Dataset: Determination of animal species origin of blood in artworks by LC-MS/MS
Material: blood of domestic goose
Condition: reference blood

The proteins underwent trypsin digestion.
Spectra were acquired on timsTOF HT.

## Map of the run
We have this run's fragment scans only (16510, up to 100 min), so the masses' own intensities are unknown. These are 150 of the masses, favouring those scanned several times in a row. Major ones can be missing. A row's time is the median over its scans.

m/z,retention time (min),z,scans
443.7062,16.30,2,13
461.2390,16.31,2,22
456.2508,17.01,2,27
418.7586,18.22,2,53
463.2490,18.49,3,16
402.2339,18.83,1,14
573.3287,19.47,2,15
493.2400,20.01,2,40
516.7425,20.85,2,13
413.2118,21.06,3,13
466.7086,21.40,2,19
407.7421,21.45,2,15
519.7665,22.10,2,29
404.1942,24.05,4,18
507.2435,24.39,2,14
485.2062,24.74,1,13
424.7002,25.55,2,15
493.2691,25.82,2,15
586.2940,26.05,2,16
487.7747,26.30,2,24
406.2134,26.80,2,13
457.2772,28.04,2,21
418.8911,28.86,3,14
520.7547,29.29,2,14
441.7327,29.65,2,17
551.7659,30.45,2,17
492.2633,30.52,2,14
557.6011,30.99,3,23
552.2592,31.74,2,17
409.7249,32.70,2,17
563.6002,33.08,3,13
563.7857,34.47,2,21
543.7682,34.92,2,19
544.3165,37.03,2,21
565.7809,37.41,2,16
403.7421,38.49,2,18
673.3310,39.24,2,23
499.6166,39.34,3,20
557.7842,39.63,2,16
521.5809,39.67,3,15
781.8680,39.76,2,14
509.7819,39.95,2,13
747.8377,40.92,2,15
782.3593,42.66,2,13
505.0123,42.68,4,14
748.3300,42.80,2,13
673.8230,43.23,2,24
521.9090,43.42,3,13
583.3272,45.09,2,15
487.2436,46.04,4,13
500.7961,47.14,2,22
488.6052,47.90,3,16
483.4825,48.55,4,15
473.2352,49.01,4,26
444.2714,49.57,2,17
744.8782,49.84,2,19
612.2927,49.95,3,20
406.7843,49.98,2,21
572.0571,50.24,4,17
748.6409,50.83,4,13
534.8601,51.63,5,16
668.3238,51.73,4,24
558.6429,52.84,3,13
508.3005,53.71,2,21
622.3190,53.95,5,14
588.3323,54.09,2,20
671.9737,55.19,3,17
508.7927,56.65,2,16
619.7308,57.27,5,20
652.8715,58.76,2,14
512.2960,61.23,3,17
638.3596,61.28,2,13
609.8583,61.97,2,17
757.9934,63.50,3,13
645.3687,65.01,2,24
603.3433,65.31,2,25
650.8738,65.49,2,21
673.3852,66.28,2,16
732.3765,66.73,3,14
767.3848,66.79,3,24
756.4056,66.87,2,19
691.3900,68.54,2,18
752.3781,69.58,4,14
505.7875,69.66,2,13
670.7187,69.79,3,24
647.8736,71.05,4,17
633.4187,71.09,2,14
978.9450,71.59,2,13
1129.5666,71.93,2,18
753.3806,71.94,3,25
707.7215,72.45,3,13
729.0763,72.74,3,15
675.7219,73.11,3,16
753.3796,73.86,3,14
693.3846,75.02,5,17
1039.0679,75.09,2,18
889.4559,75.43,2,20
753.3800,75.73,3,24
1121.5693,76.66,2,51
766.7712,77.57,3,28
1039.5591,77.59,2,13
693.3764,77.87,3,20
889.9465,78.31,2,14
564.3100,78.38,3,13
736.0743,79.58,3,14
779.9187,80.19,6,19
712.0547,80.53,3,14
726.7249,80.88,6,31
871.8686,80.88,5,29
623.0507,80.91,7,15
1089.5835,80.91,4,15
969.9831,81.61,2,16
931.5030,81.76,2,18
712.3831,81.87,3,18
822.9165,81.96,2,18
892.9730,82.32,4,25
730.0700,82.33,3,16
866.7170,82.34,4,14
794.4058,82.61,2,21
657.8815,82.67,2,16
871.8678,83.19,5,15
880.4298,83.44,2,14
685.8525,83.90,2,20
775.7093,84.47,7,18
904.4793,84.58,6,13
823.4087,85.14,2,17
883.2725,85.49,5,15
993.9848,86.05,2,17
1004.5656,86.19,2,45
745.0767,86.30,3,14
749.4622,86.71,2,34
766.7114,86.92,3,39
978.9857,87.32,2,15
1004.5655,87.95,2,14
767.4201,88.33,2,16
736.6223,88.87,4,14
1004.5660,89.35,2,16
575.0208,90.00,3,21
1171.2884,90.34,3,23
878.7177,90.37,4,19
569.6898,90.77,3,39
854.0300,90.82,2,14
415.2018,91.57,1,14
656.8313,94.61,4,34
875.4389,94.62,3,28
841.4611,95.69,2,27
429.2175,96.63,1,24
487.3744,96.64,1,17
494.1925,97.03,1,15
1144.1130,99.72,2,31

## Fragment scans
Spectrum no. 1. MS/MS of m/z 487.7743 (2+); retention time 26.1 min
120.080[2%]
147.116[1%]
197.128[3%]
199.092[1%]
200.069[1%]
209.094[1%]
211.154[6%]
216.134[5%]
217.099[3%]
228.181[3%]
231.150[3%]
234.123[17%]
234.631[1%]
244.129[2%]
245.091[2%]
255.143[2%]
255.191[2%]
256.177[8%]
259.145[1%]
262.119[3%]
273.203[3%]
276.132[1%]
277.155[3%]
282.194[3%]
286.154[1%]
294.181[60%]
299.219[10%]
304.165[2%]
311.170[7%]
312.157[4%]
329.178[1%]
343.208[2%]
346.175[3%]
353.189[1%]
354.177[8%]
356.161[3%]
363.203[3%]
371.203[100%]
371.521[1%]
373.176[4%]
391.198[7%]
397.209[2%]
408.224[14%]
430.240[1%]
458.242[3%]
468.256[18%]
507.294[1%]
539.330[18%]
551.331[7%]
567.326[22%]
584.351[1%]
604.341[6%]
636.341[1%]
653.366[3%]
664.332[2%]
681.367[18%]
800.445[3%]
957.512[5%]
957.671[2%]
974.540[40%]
Marked peaks:
y2+ +FK	294.181
y3+ +N	408.224
y4+ +V	507.294
y5+ +P	604.341
b2+ +RV	256.177
b3+ +D	371.203
b4+ +P	468.256
b4++	234.631
b5+ +V	567.326
b6+ +N	681.367
y2-NH3+	277.155
y3-NH3+	391.198
b3-H2O+	353.189
b3-NH3+	354.177
a2+	228.181
a3+	343.208
a5+	539.330
precursor+	974.540
int. PV	197.128
int. NF-CO	234.123
int. NF	262.119
int. PVN	311.170
int. VDP	312.157
int. PVNF	458.242
imm(F)	120.080
Candidate sequences:
- RVDPVNFK - 98%

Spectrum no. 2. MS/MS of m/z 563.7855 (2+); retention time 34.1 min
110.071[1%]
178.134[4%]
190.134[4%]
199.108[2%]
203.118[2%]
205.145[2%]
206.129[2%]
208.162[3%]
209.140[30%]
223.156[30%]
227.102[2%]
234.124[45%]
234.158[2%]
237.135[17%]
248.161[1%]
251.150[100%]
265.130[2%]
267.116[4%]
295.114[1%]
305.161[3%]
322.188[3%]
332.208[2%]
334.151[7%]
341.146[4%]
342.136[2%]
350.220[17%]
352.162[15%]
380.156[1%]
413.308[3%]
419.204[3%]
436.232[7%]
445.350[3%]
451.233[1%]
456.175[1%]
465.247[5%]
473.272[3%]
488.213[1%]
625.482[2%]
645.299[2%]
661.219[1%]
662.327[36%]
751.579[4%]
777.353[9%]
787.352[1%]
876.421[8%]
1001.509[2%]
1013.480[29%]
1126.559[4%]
Marked peaks:
y2+ +FR	322.188
y3+ +N	436.232
y5+ +PE	662.327
y6+ +D	777.353
y7+ +V	876.421
y8+ +H	1013.480
b2+ +LH	251.150
b3+ +V	350.220
b4+ +D	465.247
y2-NH3+	305.161
y3-NH3+	419.204
y5-NH3+	645.299
b3-H2O+	332.208
a2+	223.156
precursor+	1126.559
int. PE-CO	199.108
int. HV-CO	209.140
int. PE	227.102
int. HV	237.135
int. PEN	341.146
int. HVD	352.162
int. DPEN	456.175
int. PENF	488.213
imm(H)	110.071
Candidate sequences:
- LHVDPENFR - 99%

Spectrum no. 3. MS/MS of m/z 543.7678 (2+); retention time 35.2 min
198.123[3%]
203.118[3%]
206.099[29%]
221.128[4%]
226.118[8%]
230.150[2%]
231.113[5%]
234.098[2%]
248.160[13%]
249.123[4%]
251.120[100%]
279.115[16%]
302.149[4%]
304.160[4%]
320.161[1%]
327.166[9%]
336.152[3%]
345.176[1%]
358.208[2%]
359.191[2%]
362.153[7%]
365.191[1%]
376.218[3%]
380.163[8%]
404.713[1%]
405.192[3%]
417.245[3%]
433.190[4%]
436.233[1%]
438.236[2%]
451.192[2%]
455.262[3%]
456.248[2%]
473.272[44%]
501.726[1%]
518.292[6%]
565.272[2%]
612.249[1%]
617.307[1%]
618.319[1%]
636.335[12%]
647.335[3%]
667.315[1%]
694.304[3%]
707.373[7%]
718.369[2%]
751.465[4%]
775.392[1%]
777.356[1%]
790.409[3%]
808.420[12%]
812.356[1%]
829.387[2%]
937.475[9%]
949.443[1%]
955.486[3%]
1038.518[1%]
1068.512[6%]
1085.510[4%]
Marked peaks:
y2+ +TK	248.160
y3+ +Q	376.218
y4+ +P	473.272
y5+ +Y	636.335
y6+ +A	707.373
y7+ +T	808.420
y7++	404.713
y8+ +F	955.486
b2+ +MF	279.115
b3+ +T	380.163
y2-H2O+	230.150
y3-H2O+	358.208
y3-NH3+	359.191
y4-H2O+	455.262
y4-NH3+	456.248
y5-H2O+	618.319
y7-H2O+	790.409
y8-H2O+	937.475
b3-H2O+	362.153
b4-H2O+	433.190
a2+	251.120
int. PQ-CO	198.123
int. FT-CO	221.128
int. PQ	226.118
int. FT-H2O	231.113
int. FT	249.123
int. FTA-H2O	302.149
int. FTA	320.161
int. PQT	327.166
int. TAY	336.152
Candidate sequences:
- MFTAYPQTK - 99%

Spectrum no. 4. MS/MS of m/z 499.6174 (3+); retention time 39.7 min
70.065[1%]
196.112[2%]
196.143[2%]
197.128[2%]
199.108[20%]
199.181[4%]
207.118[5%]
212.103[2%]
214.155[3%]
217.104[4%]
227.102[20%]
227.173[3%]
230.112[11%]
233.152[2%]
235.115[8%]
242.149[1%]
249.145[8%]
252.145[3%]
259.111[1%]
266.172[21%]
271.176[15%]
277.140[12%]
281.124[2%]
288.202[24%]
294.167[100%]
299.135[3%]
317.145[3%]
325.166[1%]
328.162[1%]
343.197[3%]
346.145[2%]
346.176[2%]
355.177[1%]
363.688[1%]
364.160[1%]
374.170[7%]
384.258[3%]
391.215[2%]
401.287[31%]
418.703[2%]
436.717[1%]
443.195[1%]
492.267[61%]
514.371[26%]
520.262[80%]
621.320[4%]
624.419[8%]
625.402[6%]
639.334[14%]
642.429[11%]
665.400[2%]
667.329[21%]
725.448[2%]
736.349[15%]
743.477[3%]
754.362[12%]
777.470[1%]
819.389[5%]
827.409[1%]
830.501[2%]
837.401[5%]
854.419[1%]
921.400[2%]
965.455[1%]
Marked peaks:
y2+ +LR	288.202
y3+ +I	401.287
y4+ +L	514.371
y5+ +Q	642.429
y6+ +T	743.477
y7+ +S	830.501
b2+ +RH	294.167
b3+ +P	391.215
b3++	196.112
b4+ +E	520.262
b5+ +F	667.329
b6+ +S	754.362
y2-NH3+	271.176
y3-NH3+	384.258
y5-NH3+	625.402
b2-NH3+	277.140
b5-H2O++	325.166
b6-H2O+	736.349
b7-H2O+	837.401
b8-H2O+	965.455
a2+	266.172
a4+	492.267
a5+	639.334
int. PE-CO	199.108
int. LI-CO	199.181
int. TQ-H2O	212.103
int. QL-CO	214.155
int. PE	227.102
int. LI	227.173
int. TQ	230.112
int. QL	242.149
int. STQ-H2O	299.135
int. STQ	317.145
int. TQL	343.197
int. HPE	364.160
int. PEF	374.170
imm(P)	70.065
Candidate sequences:
- RHPEFSTQLILR - 99%

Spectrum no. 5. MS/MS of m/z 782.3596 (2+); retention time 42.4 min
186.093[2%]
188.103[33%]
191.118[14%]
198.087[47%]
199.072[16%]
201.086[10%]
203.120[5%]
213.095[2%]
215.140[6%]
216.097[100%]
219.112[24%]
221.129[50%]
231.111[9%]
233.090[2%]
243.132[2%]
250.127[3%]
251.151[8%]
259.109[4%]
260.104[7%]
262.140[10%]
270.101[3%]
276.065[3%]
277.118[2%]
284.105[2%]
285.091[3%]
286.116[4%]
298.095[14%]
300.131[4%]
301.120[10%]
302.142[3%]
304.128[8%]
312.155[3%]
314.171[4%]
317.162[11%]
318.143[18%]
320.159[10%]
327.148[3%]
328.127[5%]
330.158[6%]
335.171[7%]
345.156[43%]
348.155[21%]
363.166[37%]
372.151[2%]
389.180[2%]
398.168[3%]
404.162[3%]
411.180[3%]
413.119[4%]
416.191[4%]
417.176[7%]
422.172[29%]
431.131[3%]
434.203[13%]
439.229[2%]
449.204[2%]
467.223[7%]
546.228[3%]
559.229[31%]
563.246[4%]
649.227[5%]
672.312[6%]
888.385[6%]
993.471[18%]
Marked peaks:
y2+ +DK	262.140
y3+ +C(+57.02)	422.172
y4+ +H	559.229
y5+ +L	672.312
y7+ +SE	888.385
b2+ +(+42.01)-GT	201.086
b3+ +F	348.155
b5+ +SQ	563.246
y3-H2O+	404.162
b4-H2O+	417.176
a3+	320.159
Candidate sequences:
- (+42.01)-GTFSQLSELHC(+57.02)DK - 85%

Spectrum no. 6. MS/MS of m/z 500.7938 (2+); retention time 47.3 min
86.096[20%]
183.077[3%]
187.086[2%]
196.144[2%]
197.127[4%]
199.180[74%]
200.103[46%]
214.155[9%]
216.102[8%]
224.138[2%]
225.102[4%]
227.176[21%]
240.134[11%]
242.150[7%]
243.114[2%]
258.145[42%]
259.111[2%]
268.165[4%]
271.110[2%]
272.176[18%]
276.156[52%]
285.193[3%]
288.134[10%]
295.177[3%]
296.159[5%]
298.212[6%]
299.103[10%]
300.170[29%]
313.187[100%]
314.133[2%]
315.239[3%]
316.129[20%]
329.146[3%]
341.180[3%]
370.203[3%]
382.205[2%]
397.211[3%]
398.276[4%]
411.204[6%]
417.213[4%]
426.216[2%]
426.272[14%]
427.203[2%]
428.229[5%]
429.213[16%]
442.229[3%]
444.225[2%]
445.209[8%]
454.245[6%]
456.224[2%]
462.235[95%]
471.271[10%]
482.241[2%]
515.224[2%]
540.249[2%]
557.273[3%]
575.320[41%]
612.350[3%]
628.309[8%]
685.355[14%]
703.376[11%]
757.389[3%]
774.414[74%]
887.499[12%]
Marked peaks:
y2+ +EK	276.156
y3+ +W	462.235
y4+ +L	575.320
y5+ +Q	703.376
y6+ +A	774.414
y7+ +I	887.499
b2+ +II	227.176
b3+ +A	298.212
b4+ +Q	426.272
y2-H2O+	258.145
y3-H2O+	444.225
y3-NH3+	445.209
y6-NH3+	757.389
a2+	199.180
a4+	398.276
int. AQ	200.103
int. QL-CO	214.155
int. QL	242.150
int. LW-CO	272.176
int. WE-CO	288.134
int. LW	300.170
int. IAQ	313.187
int. WE	316.129
int. LWE-H2O	411.204
int. QLW	428.229
int. LWE	429.213
int. QLWE	557.273
imm(L/I)	86.096
Candidate sequences:
- IIAQLWEK - 99%

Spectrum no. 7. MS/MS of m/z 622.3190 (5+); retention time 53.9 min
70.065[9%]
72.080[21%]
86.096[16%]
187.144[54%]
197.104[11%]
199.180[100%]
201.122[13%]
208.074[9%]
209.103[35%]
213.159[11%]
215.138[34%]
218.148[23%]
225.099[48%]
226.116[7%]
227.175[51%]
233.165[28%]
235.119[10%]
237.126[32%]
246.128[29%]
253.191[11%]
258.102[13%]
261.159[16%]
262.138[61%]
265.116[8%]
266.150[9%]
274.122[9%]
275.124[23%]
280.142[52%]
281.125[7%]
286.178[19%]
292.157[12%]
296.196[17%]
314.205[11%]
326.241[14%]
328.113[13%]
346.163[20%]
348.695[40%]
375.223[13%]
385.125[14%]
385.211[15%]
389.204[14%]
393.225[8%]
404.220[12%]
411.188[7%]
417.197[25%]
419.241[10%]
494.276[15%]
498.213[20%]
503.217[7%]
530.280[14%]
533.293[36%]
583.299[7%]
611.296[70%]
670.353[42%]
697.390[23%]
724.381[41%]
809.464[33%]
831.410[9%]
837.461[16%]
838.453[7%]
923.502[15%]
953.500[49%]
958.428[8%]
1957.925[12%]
Marked peaks:
y2+ +DK	262.138
y3+ +L	375.223
y5+ +AS	533.293
y6+ +H	670.353
y7++ +V	385.211
y9+ +PS	953.500
y18+	1957.925
b2+ +LL	227.175
b3+ +S	314.205
b5+ +HC(+57.02)	611.296
b6+ +L	724.381
b7+ +L	837.461
b7++	419.241
y8-H2O+	838.453
b3-H2O+	296.196
a2+	199.180
a5+	583.299
a7+	809.464
int. TL-CO	187.144
int. SH-CO	197.104
int. LS	201.122
int. AH	209.103
int. LV	213.159
int. TL	215.138
int. SH	225.099
int. HP	235.119
int. C(+57.02)L-CO	246.128
int. C(+57.02)L	274.122
int. HH	275.124
int. AAH	280.142
int. TLA	286.178
int. LLV	326.241
int. PDD	328.113
int. AHH	346.163
int. SHC(+57.02)	385.125
int. LAAH	393.225
int. AAHH	417.197
int. LSHC(+57.02)	498.213
imm(P)	70.065
imm(V)	72.080
imm(L/I)	86.096
Candidate sequences:
- LLSHC(+57.02)LLVTLAAHHPDDFNPSVHASLDK - 90%

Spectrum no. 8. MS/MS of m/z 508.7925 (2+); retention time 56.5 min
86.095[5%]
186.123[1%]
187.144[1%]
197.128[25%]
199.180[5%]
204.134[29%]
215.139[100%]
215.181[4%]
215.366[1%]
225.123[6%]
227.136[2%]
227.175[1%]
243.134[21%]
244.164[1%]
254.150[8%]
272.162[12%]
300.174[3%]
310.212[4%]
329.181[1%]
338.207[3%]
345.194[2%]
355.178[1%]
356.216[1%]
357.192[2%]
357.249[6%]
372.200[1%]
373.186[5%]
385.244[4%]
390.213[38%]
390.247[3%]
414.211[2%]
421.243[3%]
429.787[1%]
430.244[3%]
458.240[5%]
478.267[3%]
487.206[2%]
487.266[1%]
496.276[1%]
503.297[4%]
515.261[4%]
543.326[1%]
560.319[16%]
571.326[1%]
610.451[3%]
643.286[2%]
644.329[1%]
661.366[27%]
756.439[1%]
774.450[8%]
Marked peaks:
y2+ +GK	204.134
y3+ +W	390.213
y4+ +L	503.297
y5+ +G	560.319
y6+ +T	661.366
y7+ +I	774.450
b2+ +Q(+0.98)L	243.134
b3+ +I	356.216
y2-H2O+	186.123
y3-H2O+	372.200
y3-NH3+	373.186
y7-H2O+	756.439
b2-H2O+	225.123
b3-H2O+	338.207
b5-H2O+	496.276
a2+	215.139
int. LI-CO	199.180
int. LI	227.175
int. ITG-H2O	254.150
int. ITG	272.162
int. GLW	357.192
int. LITG	385.244
int. GLWG	414.211
int. TGLW	458.240
imm(L/I)	86.095
Candidate sequences:
- Q(+0.98)LITGLWGK - 99%

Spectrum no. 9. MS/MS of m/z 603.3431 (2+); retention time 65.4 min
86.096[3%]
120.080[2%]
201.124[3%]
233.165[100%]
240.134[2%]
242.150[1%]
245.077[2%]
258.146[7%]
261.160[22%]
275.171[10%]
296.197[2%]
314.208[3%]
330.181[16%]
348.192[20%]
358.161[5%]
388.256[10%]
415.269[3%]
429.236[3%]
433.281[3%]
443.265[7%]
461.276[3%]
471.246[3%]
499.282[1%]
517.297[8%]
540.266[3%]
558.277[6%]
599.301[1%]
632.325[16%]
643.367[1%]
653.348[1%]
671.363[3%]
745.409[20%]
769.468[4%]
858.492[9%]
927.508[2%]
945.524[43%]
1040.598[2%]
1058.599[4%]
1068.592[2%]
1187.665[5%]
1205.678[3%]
Marked peaks:
y2+ +QK	275.171
y3+ +L	388.256
y4+ +E	517.297
y5+ +D	632.325
y6+ +L	745.409
y7+ +L	858.492
y8+ +S	945.524
y9+ +I	1058.599
b2+ +FI	261.160
b3+ +S	348.192
b4+ +L	461.276
y2-NH3+	258.146
y4-H2O+	499.282
y8-H2O+	927.508
y9-H2O+	1040.598
b3-H2O+	330.181
b4-H2O+	443.265
a2+	233.165
a4+	433.281
precursor+	1205.678
int. IS	201.124
int. LQ	242.150
int. DE	245.077
int. ISL-H2O	296.197
int. ISL	314.208
int. LDE	358.161
int. SLLD	429.236
int. LLDE	471.246
imm(L/I)	86.096
imm(F)	120.080
Candidate sequences:
- FISLLDELQK - 99%

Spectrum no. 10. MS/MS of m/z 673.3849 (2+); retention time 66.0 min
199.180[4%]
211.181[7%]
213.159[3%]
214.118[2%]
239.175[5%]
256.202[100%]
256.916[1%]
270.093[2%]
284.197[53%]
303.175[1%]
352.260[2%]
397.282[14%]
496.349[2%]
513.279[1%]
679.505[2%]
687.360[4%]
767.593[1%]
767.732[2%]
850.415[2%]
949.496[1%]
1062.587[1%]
Marked peaks:
y2+ +QR	303.175
y5+ +PWT	687.360
y6+ +Y	850.415
y7+ +V	949.496
b4+	397.282
b5+ +V	496.349
Candidate sequences:
- LALVVYPWTQR - 85%
- LAVLVYPWTQR - 5%

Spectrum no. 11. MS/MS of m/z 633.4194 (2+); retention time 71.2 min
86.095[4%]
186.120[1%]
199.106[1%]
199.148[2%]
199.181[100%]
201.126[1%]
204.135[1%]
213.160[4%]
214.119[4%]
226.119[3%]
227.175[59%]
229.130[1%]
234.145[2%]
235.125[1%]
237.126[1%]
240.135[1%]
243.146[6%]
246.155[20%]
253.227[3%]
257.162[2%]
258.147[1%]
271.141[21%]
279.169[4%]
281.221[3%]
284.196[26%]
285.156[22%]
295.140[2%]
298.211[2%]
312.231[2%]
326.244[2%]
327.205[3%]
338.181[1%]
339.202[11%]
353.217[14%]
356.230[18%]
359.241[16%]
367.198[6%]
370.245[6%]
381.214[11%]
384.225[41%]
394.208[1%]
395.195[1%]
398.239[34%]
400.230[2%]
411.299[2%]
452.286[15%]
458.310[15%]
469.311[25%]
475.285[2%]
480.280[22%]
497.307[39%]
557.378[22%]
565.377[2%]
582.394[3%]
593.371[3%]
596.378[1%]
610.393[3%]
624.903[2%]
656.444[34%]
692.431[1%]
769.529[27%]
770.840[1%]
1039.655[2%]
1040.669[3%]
Marked peaks:
y2+ +AR	246.155
y3+ +L	359.241
y4+ +V	458.310
y5+ +V	557.378
y6+ +V	656.444
y7+ +I	769.529
y10+ +GNV	1039.655
b2+ +LL	227.175
b3+ +G	284.196
b4+ +N	398.239
b5+ +V	497.307
b6+ +I	610.393
y2-NH3+	229.130
b4-NH3+	381.214
b5-NH3+	480.280
b6-NH3+	593.371
b7-NH3+	692.431
a2+	199.181
a4+	370.245
a5+	469.311
a6+	582.394
precursor-NH3++	624.903
int. VI	213.160
int. NV	214.119
int. GNV	271.141
int. LGN	285.156
int. VVV	298.211
int. NVI	327.205
int. LGNV	384.225
int. VIVV	411.299
imm(L/I)	86.095
Candidate sequences:
- LLGNVIVVVLAR - 90%
- LLGNVLVVVLAR - 10%

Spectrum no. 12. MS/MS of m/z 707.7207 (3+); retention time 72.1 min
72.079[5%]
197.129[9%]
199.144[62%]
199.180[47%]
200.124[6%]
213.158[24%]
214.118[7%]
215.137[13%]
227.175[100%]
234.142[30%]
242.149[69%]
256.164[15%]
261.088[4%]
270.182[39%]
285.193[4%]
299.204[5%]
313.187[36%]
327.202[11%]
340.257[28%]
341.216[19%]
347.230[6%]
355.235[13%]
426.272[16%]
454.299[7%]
Marked peaks:
y2+ +SK	234.142
y3+ +L	347.230
b2+ +VV	199.144
b3+ +A	270.182
b4+ +A	341.216
b5+ +L	454.299
int. VAA	242.149
int. AAL	256.164
int. VAAL	355.235
imm(V)	72.079
Candidate sequences:
- VVAALIEAANHIDDIAGTLSK - 85%

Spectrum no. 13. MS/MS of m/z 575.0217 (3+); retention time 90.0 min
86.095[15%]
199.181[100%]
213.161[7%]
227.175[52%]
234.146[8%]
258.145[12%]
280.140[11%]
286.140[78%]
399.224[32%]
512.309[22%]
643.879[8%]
Marked peaks:
y2+ +SK	234.146
b2+ +LL	227.175
b4+ +GD	399.224
b5+ +I	512.309
a2+	199.181
int. IV	213.161
int. AAH	280.140
int. LGD	286.140
imm(L/I)	86.095
Candidate sequences:
- LLGDILIIVLAAHFSK - 90%

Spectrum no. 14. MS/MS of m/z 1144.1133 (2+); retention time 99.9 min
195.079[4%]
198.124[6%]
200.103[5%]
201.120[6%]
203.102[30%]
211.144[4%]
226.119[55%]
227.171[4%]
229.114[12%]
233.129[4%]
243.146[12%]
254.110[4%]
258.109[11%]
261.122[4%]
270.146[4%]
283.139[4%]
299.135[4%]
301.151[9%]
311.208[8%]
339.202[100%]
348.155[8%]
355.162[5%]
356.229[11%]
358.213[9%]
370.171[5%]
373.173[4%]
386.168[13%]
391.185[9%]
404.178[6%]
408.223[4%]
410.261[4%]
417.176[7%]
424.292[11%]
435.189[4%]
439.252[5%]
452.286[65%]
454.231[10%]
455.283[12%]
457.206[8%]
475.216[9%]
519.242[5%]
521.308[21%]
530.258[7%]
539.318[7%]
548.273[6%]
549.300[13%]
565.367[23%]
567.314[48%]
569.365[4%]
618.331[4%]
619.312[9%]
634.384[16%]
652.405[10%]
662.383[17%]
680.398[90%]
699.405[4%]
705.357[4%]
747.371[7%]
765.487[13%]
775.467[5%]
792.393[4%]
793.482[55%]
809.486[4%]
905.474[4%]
Marked peaks:
y2+ +SP	203.102
y4+ +TS	391.185
y5+ +Q	519.242
b4+	439.252
b5+ +Q	567.314
b6+ +L	680.398
b7+ +L	793.482
y4-H2O+	373.173
b5-H2O+	549.300
b6-H2O+	662.383
b7-H2O+	775.467
a2+	201.120
a5+	539.318
a6+	652.405
a7+	765.487
int. AQT-H2O	283.139
int. AQT	301.151
int. LPQ	339.202
int. PYS	348.155
int. PLF	358.213
int. QTSS	404.178
int. PYSS	435.189
int. LPQL	452.286
int. DLPQ	454.231
int. PYSSI	548.273
int. PLFPY	618.331
int. PYSSIA	619.312
int. PLFPYS	705.357
Candidate sequences:
- LDLPQLLPLFPYSSIAQTSSP - 90%

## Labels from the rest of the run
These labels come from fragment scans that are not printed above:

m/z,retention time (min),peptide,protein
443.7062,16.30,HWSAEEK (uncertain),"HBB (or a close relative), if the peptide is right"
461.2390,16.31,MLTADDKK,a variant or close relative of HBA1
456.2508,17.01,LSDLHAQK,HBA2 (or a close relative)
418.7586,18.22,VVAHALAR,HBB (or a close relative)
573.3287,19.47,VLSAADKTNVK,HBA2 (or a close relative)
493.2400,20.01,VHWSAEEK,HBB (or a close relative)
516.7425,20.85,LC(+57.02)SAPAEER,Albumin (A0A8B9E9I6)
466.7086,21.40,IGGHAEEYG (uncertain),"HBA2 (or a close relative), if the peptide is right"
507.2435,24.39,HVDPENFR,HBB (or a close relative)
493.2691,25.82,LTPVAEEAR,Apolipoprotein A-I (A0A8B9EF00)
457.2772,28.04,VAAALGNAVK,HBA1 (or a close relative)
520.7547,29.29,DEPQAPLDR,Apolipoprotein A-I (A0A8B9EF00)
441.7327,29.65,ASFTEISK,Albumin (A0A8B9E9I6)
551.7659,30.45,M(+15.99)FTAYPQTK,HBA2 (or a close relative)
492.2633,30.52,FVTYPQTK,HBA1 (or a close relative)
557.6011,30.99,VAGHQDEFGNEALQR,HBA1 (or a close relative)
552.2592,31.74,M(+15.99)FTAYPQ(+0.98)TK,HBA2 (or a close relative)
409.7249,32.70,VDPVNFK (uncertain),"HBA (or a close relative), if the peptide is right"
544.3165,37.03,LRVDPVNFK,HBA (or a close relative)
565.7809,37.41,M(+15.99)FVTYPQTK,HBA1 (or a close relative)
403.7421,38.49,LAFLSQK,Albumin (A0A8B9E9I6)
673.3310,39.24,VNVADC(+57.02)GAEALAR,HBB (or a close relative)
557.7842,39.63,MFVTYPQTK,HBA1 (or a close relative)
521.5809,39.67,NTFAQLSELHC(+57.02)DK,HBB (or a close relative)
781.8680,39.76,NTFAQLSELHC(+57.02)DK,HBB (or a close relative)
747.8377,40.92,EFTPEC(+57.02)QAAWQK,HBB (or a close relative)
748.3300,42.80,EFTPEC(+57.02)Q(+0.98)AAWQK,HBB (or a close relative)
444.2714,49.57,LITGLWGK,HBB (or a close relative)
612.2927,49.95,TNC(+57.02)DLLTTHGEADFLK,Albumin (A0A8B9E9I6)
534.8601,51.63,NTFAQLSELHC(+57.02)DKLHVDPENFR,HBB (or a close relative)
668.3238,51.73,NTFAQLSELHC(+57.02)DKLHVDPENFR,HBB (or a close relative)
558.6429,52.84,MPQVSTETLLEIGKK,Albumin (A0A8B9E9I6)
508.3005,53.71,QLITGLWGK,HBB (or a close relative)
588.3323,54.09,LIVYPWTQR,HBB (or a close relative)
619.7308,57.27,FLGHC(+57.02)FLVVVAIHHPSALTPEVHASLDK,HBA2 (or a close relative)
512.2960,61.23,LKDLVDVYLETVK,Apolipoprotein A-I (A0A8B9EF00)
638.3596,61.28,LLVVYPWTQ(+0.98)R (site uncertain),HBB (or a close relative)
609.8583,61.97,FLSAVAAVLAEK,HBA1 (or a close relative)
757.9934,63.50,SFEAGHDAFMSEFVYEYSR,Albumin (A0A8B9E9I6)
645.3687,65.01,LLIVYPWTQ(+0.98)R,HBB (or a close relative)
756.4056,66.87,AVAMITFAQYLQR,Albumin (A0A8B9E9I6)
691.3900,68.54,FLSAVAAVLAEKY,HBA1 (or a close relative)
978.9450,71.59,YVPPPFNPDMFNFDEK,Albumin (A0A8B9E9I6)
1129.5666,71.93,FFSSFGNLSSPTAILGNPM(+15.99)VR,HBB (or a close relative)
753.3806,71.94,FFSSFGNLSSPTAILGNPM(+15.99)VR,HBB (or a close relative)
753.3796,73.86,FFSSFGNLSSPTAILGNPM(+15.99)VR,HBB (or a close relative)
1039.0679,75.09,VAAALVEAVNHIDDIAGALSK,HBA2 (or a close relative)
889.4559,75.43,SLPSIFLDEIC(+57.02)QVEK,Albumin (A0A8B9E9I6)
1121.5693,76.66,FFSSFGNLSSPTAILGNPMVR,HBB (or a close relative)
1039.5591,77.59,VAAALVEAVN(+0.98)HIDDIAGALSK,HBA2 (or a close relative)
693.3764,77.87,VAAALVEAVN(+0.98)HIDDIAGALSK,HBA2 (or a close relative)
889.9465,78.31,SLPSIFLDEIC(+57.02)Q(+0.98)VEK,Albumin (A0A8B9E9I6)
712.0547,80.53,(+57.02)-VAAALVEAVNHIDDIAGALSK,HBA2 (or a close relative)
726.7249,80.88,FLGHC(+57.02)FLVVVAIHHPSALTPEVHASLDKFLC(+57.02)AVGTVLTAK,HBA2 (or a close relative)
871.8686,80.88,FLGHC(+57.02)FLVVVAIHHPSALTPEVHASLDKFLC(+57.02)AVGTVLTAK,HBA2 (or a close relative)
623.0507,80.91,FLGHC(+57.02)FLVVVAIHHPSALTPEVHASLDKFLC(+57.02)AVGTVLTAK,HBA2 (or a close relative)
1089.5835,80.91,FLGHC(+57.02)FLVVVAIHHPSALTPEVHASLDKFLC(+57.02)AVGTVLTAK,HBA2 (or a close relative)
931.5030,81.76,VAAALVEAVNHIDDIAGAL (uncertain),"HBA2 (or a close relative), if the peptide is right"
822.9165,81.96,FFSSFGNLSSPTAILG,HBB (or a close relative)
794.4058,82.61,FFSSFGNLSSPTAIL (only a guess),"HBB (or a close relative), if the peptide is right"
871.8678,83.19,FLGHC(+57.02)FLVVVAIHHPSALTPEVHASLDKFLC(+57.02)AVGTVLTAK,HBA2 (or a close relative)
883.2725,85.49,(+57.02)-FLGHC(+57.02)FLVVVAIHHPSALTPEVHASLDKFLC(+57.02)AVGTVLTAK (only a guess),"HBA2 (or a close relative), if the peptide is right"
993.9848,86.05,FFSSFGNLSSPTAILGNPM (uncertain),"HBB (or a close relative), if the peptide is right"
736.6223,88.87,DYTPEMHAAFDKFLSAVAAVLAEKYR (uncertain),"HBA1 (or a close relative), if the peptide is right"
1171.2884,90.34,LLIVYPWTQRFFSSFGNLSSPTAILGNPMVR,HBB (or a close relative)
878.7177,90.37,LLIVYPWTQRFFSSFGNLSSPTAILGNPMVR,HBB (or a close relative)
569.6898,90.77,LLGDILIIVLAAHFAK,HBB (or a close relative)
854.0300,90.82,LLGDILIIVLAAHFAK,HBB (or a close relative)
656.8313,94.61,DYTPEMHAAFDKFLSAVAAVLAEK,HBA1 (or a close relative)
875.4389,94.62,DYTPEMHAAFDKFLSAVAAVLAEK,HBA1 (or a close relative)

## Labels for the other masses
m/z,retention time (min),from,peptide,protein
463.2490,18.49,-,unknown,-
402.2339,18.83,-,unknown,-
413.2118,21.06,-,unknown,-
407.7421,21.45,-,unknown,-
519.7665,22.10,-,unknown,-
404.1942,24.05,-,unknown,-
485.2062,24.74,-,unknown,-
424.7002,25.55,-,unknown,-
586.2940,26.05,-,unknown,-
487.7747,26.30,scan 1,RVDPVNFK,HBA (or a close relative)
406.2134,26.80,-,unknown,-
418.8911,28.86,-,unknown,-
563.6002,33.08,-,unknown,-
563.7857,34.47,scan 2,LHVDPENFR,HBB (or a close relative)
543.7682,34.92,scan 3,MFTAYPQTK,HBA2 (or a close relative)
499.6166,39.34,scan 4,RHPEFSTQLILR,Albumin (A0A8B9E9I6)
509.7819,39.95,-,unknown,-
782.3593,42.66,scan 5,(+42.01)-GTFSQLSELHC(+57.02)DK,HBD (or a close relative)
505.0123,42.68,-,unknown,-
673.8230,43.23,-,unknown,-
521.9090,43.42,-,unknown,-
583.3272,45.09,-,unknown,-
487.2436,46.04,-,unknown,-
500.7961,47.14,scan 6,IIAQLWEK,HBA1 (or a close relative)
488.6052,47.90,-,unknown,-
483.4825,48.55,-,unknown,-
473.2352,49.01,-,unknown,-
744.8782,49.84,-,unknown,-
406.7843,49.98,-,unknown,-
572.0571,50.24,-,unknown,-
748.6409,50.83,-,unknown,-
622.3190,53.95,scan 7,LLSHC(+57.02)LLVTLAAHHPDDFNPSVHASLDK,HBA (or a close relative)
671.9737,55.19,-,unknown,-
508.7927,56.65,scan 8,Q(+0.98)LITGLWGK,HBB (or a close relative)
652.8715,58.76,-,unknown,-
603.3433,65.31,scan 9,FISLLDELQK,Apolipoprotein A-I (A0A8B9EF00)
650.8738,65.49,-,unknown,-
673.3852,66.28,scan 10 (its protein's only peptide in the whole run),LALVVYPWTQR,Globin domain-containing protein (A0A8D0XFA2) (rests on one peptide)
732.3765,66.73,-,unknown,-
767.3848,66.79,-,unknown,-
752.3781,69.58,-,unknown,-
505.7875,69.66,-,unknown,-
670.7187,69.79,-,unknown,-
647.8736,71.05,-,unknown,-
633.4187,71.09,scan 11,LLGNVIVVVLAR,HBB (or a close relative)
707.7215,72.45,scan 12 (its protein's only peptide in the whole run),VVAALIEAANHIDDIAGTLSK,HBAA (or a close relative) (rests on one peptide)
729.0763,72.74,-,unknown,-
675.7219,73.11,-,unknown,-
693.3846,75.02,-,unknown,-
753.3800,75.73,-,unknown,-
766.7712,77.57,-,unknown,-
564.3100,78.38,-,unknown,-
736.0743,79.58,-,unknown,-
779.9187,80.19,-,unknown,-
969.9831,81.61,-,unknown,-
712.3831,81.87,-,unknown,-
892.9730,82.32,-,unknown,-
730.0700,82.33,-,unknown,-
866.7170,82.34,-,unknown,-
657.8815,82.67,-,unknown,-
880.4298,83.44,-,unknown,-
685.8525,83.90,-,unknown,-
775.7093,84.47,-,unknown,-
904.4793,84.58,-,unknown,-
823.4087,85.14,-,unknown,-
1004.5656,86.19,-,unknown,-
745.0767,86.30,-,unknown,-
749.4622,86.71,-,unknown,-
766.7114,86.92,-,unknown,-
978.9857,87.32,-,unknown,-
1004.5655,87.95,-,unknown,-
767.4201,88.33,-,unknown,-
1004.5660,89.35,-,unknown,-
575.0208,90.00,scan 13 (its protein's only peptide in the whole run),LLGDILIIVLAAHFSK,HBB (or a close relative) (rests on one peptide)
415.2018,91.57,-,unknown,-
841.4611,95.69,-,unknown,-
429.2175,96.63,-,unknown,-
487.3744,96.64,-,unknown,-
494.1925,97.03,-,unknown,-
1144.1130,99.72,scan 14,LDLPQLLPLFPYSSIAQTSSP,Histidine-rich glycoprotein (A0A8B9D1P6)

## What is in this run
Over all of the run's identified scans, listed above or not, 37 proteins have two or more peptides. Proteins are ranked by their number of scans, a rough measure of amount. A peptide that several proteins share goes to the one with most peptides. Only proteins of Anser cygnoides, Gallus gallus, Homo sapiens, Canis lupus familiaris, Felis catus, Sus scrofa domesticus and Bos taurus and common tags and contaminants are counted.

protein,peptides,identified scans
"Hemoglobin beta A subunit (HBB, C7EM11)",45,928
"Hemoglobin subunit alpha-A (HBA2, C7EJZ1)",39,724
"Albumin (LOC106041911, A0A8B9E9I6)",42,373
"Hemoglobin alpha D subunit (HBA1, A0A1V0ENH0)",18,370
Apolipoprotein A-I (A0A8B9EF00),28,243
Carbonic anhydrase (A0A8B9E0K2),12,62
"Hemoglobin subunit beta-A/B (HBB, P07412, Felis catus)",6,56
"Hemoglobin subunit alpha (HBA, P07405, Felis catus) (or a close relative)",4,53
Histidine-rich glycoprotein (A0A8B9D1P6),6,51
"Hemoglobin subunit beta (HBB, P02067, Sus scrofa)",7,45
"Hemoglobin subunit alpha (HBA, P01965, Sus scrofa)",5,42
"Tubulin alpha-1B chain (TUBA1B, P68363, Homo sapiens) (or a close relative)",8,28
"Peroxiredoxin-1 (PRDX1, P0CB50, Gallus gallus)",7,28
A2ML1 protein (A0A8B9E791),5,18
"Apolipoprotein A-IV (LOC125182720, A0A8B9EF10)",7,14
"Peptidyl-prolyl cis-trans isomerase (D0EKR3, Gallus gallus)",2,13
Complement C3 (A0A8B9E180),6,12
"Histone H2B 1/2/3/4/6 (H2B-I, P0C1H3, Gallus gallus) (or a close relative)",3,12
"Actin, cytoplasmic 1 (ACTB, O18840, Canis lupus) (or a close relative)",4,11
"Hemoglobin subunit alpha (HBA, P01966, Bos taurus)",3,11
"Heat shock 70 kDa protein (P08106, Gallus gallus) (or a close relative)",7,10
"Tubulin beta chain (TUBB1, A0A8B9ECY9)",5,10
"Hemoglobin subunit delta (HBD, P02042, Homo sapiens)",2,10
"Vitronectin (VTN, A0A8B9ETJ2)",2,10
"Globin domain-containing protein (LOC100515788, A0A8D0K794, Sus scrofa)",2,9
"Vimentin (VIM, A0A8B9EC79)",4,8
"Histone H2A-IV (P02263, Gallus gallus) (or a close relative)",2,7
"Histone H4 (H4-I, P62801, Gallus gallus) (or a close relative)",2,7
"Hemopexin (HPX, A0A8B9EGH7)",4,6
Kazal-like domain-containing protein (A0A8B9EJX1),2,5
"Superoxide dismutase [Cu-Zn] (SOD1, A0A8B9DTE4)",3,4
"C-type lectin domain-containing protein (A2M, A0A8B9DKX2)",2,3
"Hemoglobin subunit beta (HBB, P68871, Homo sapiens) (or a close relative)",2,2
"Trypsin (P00761, Sus scrofa)",2,2
"Hemoglobin subunit beta (HBB, P02070, Bos taurus)",2,2
Fetuin B (A0A8B9D1K0),2,2
"Phosphatidylethanolamine-binding protein 1 (PEBP1, A0A8B9EIX9)",2,2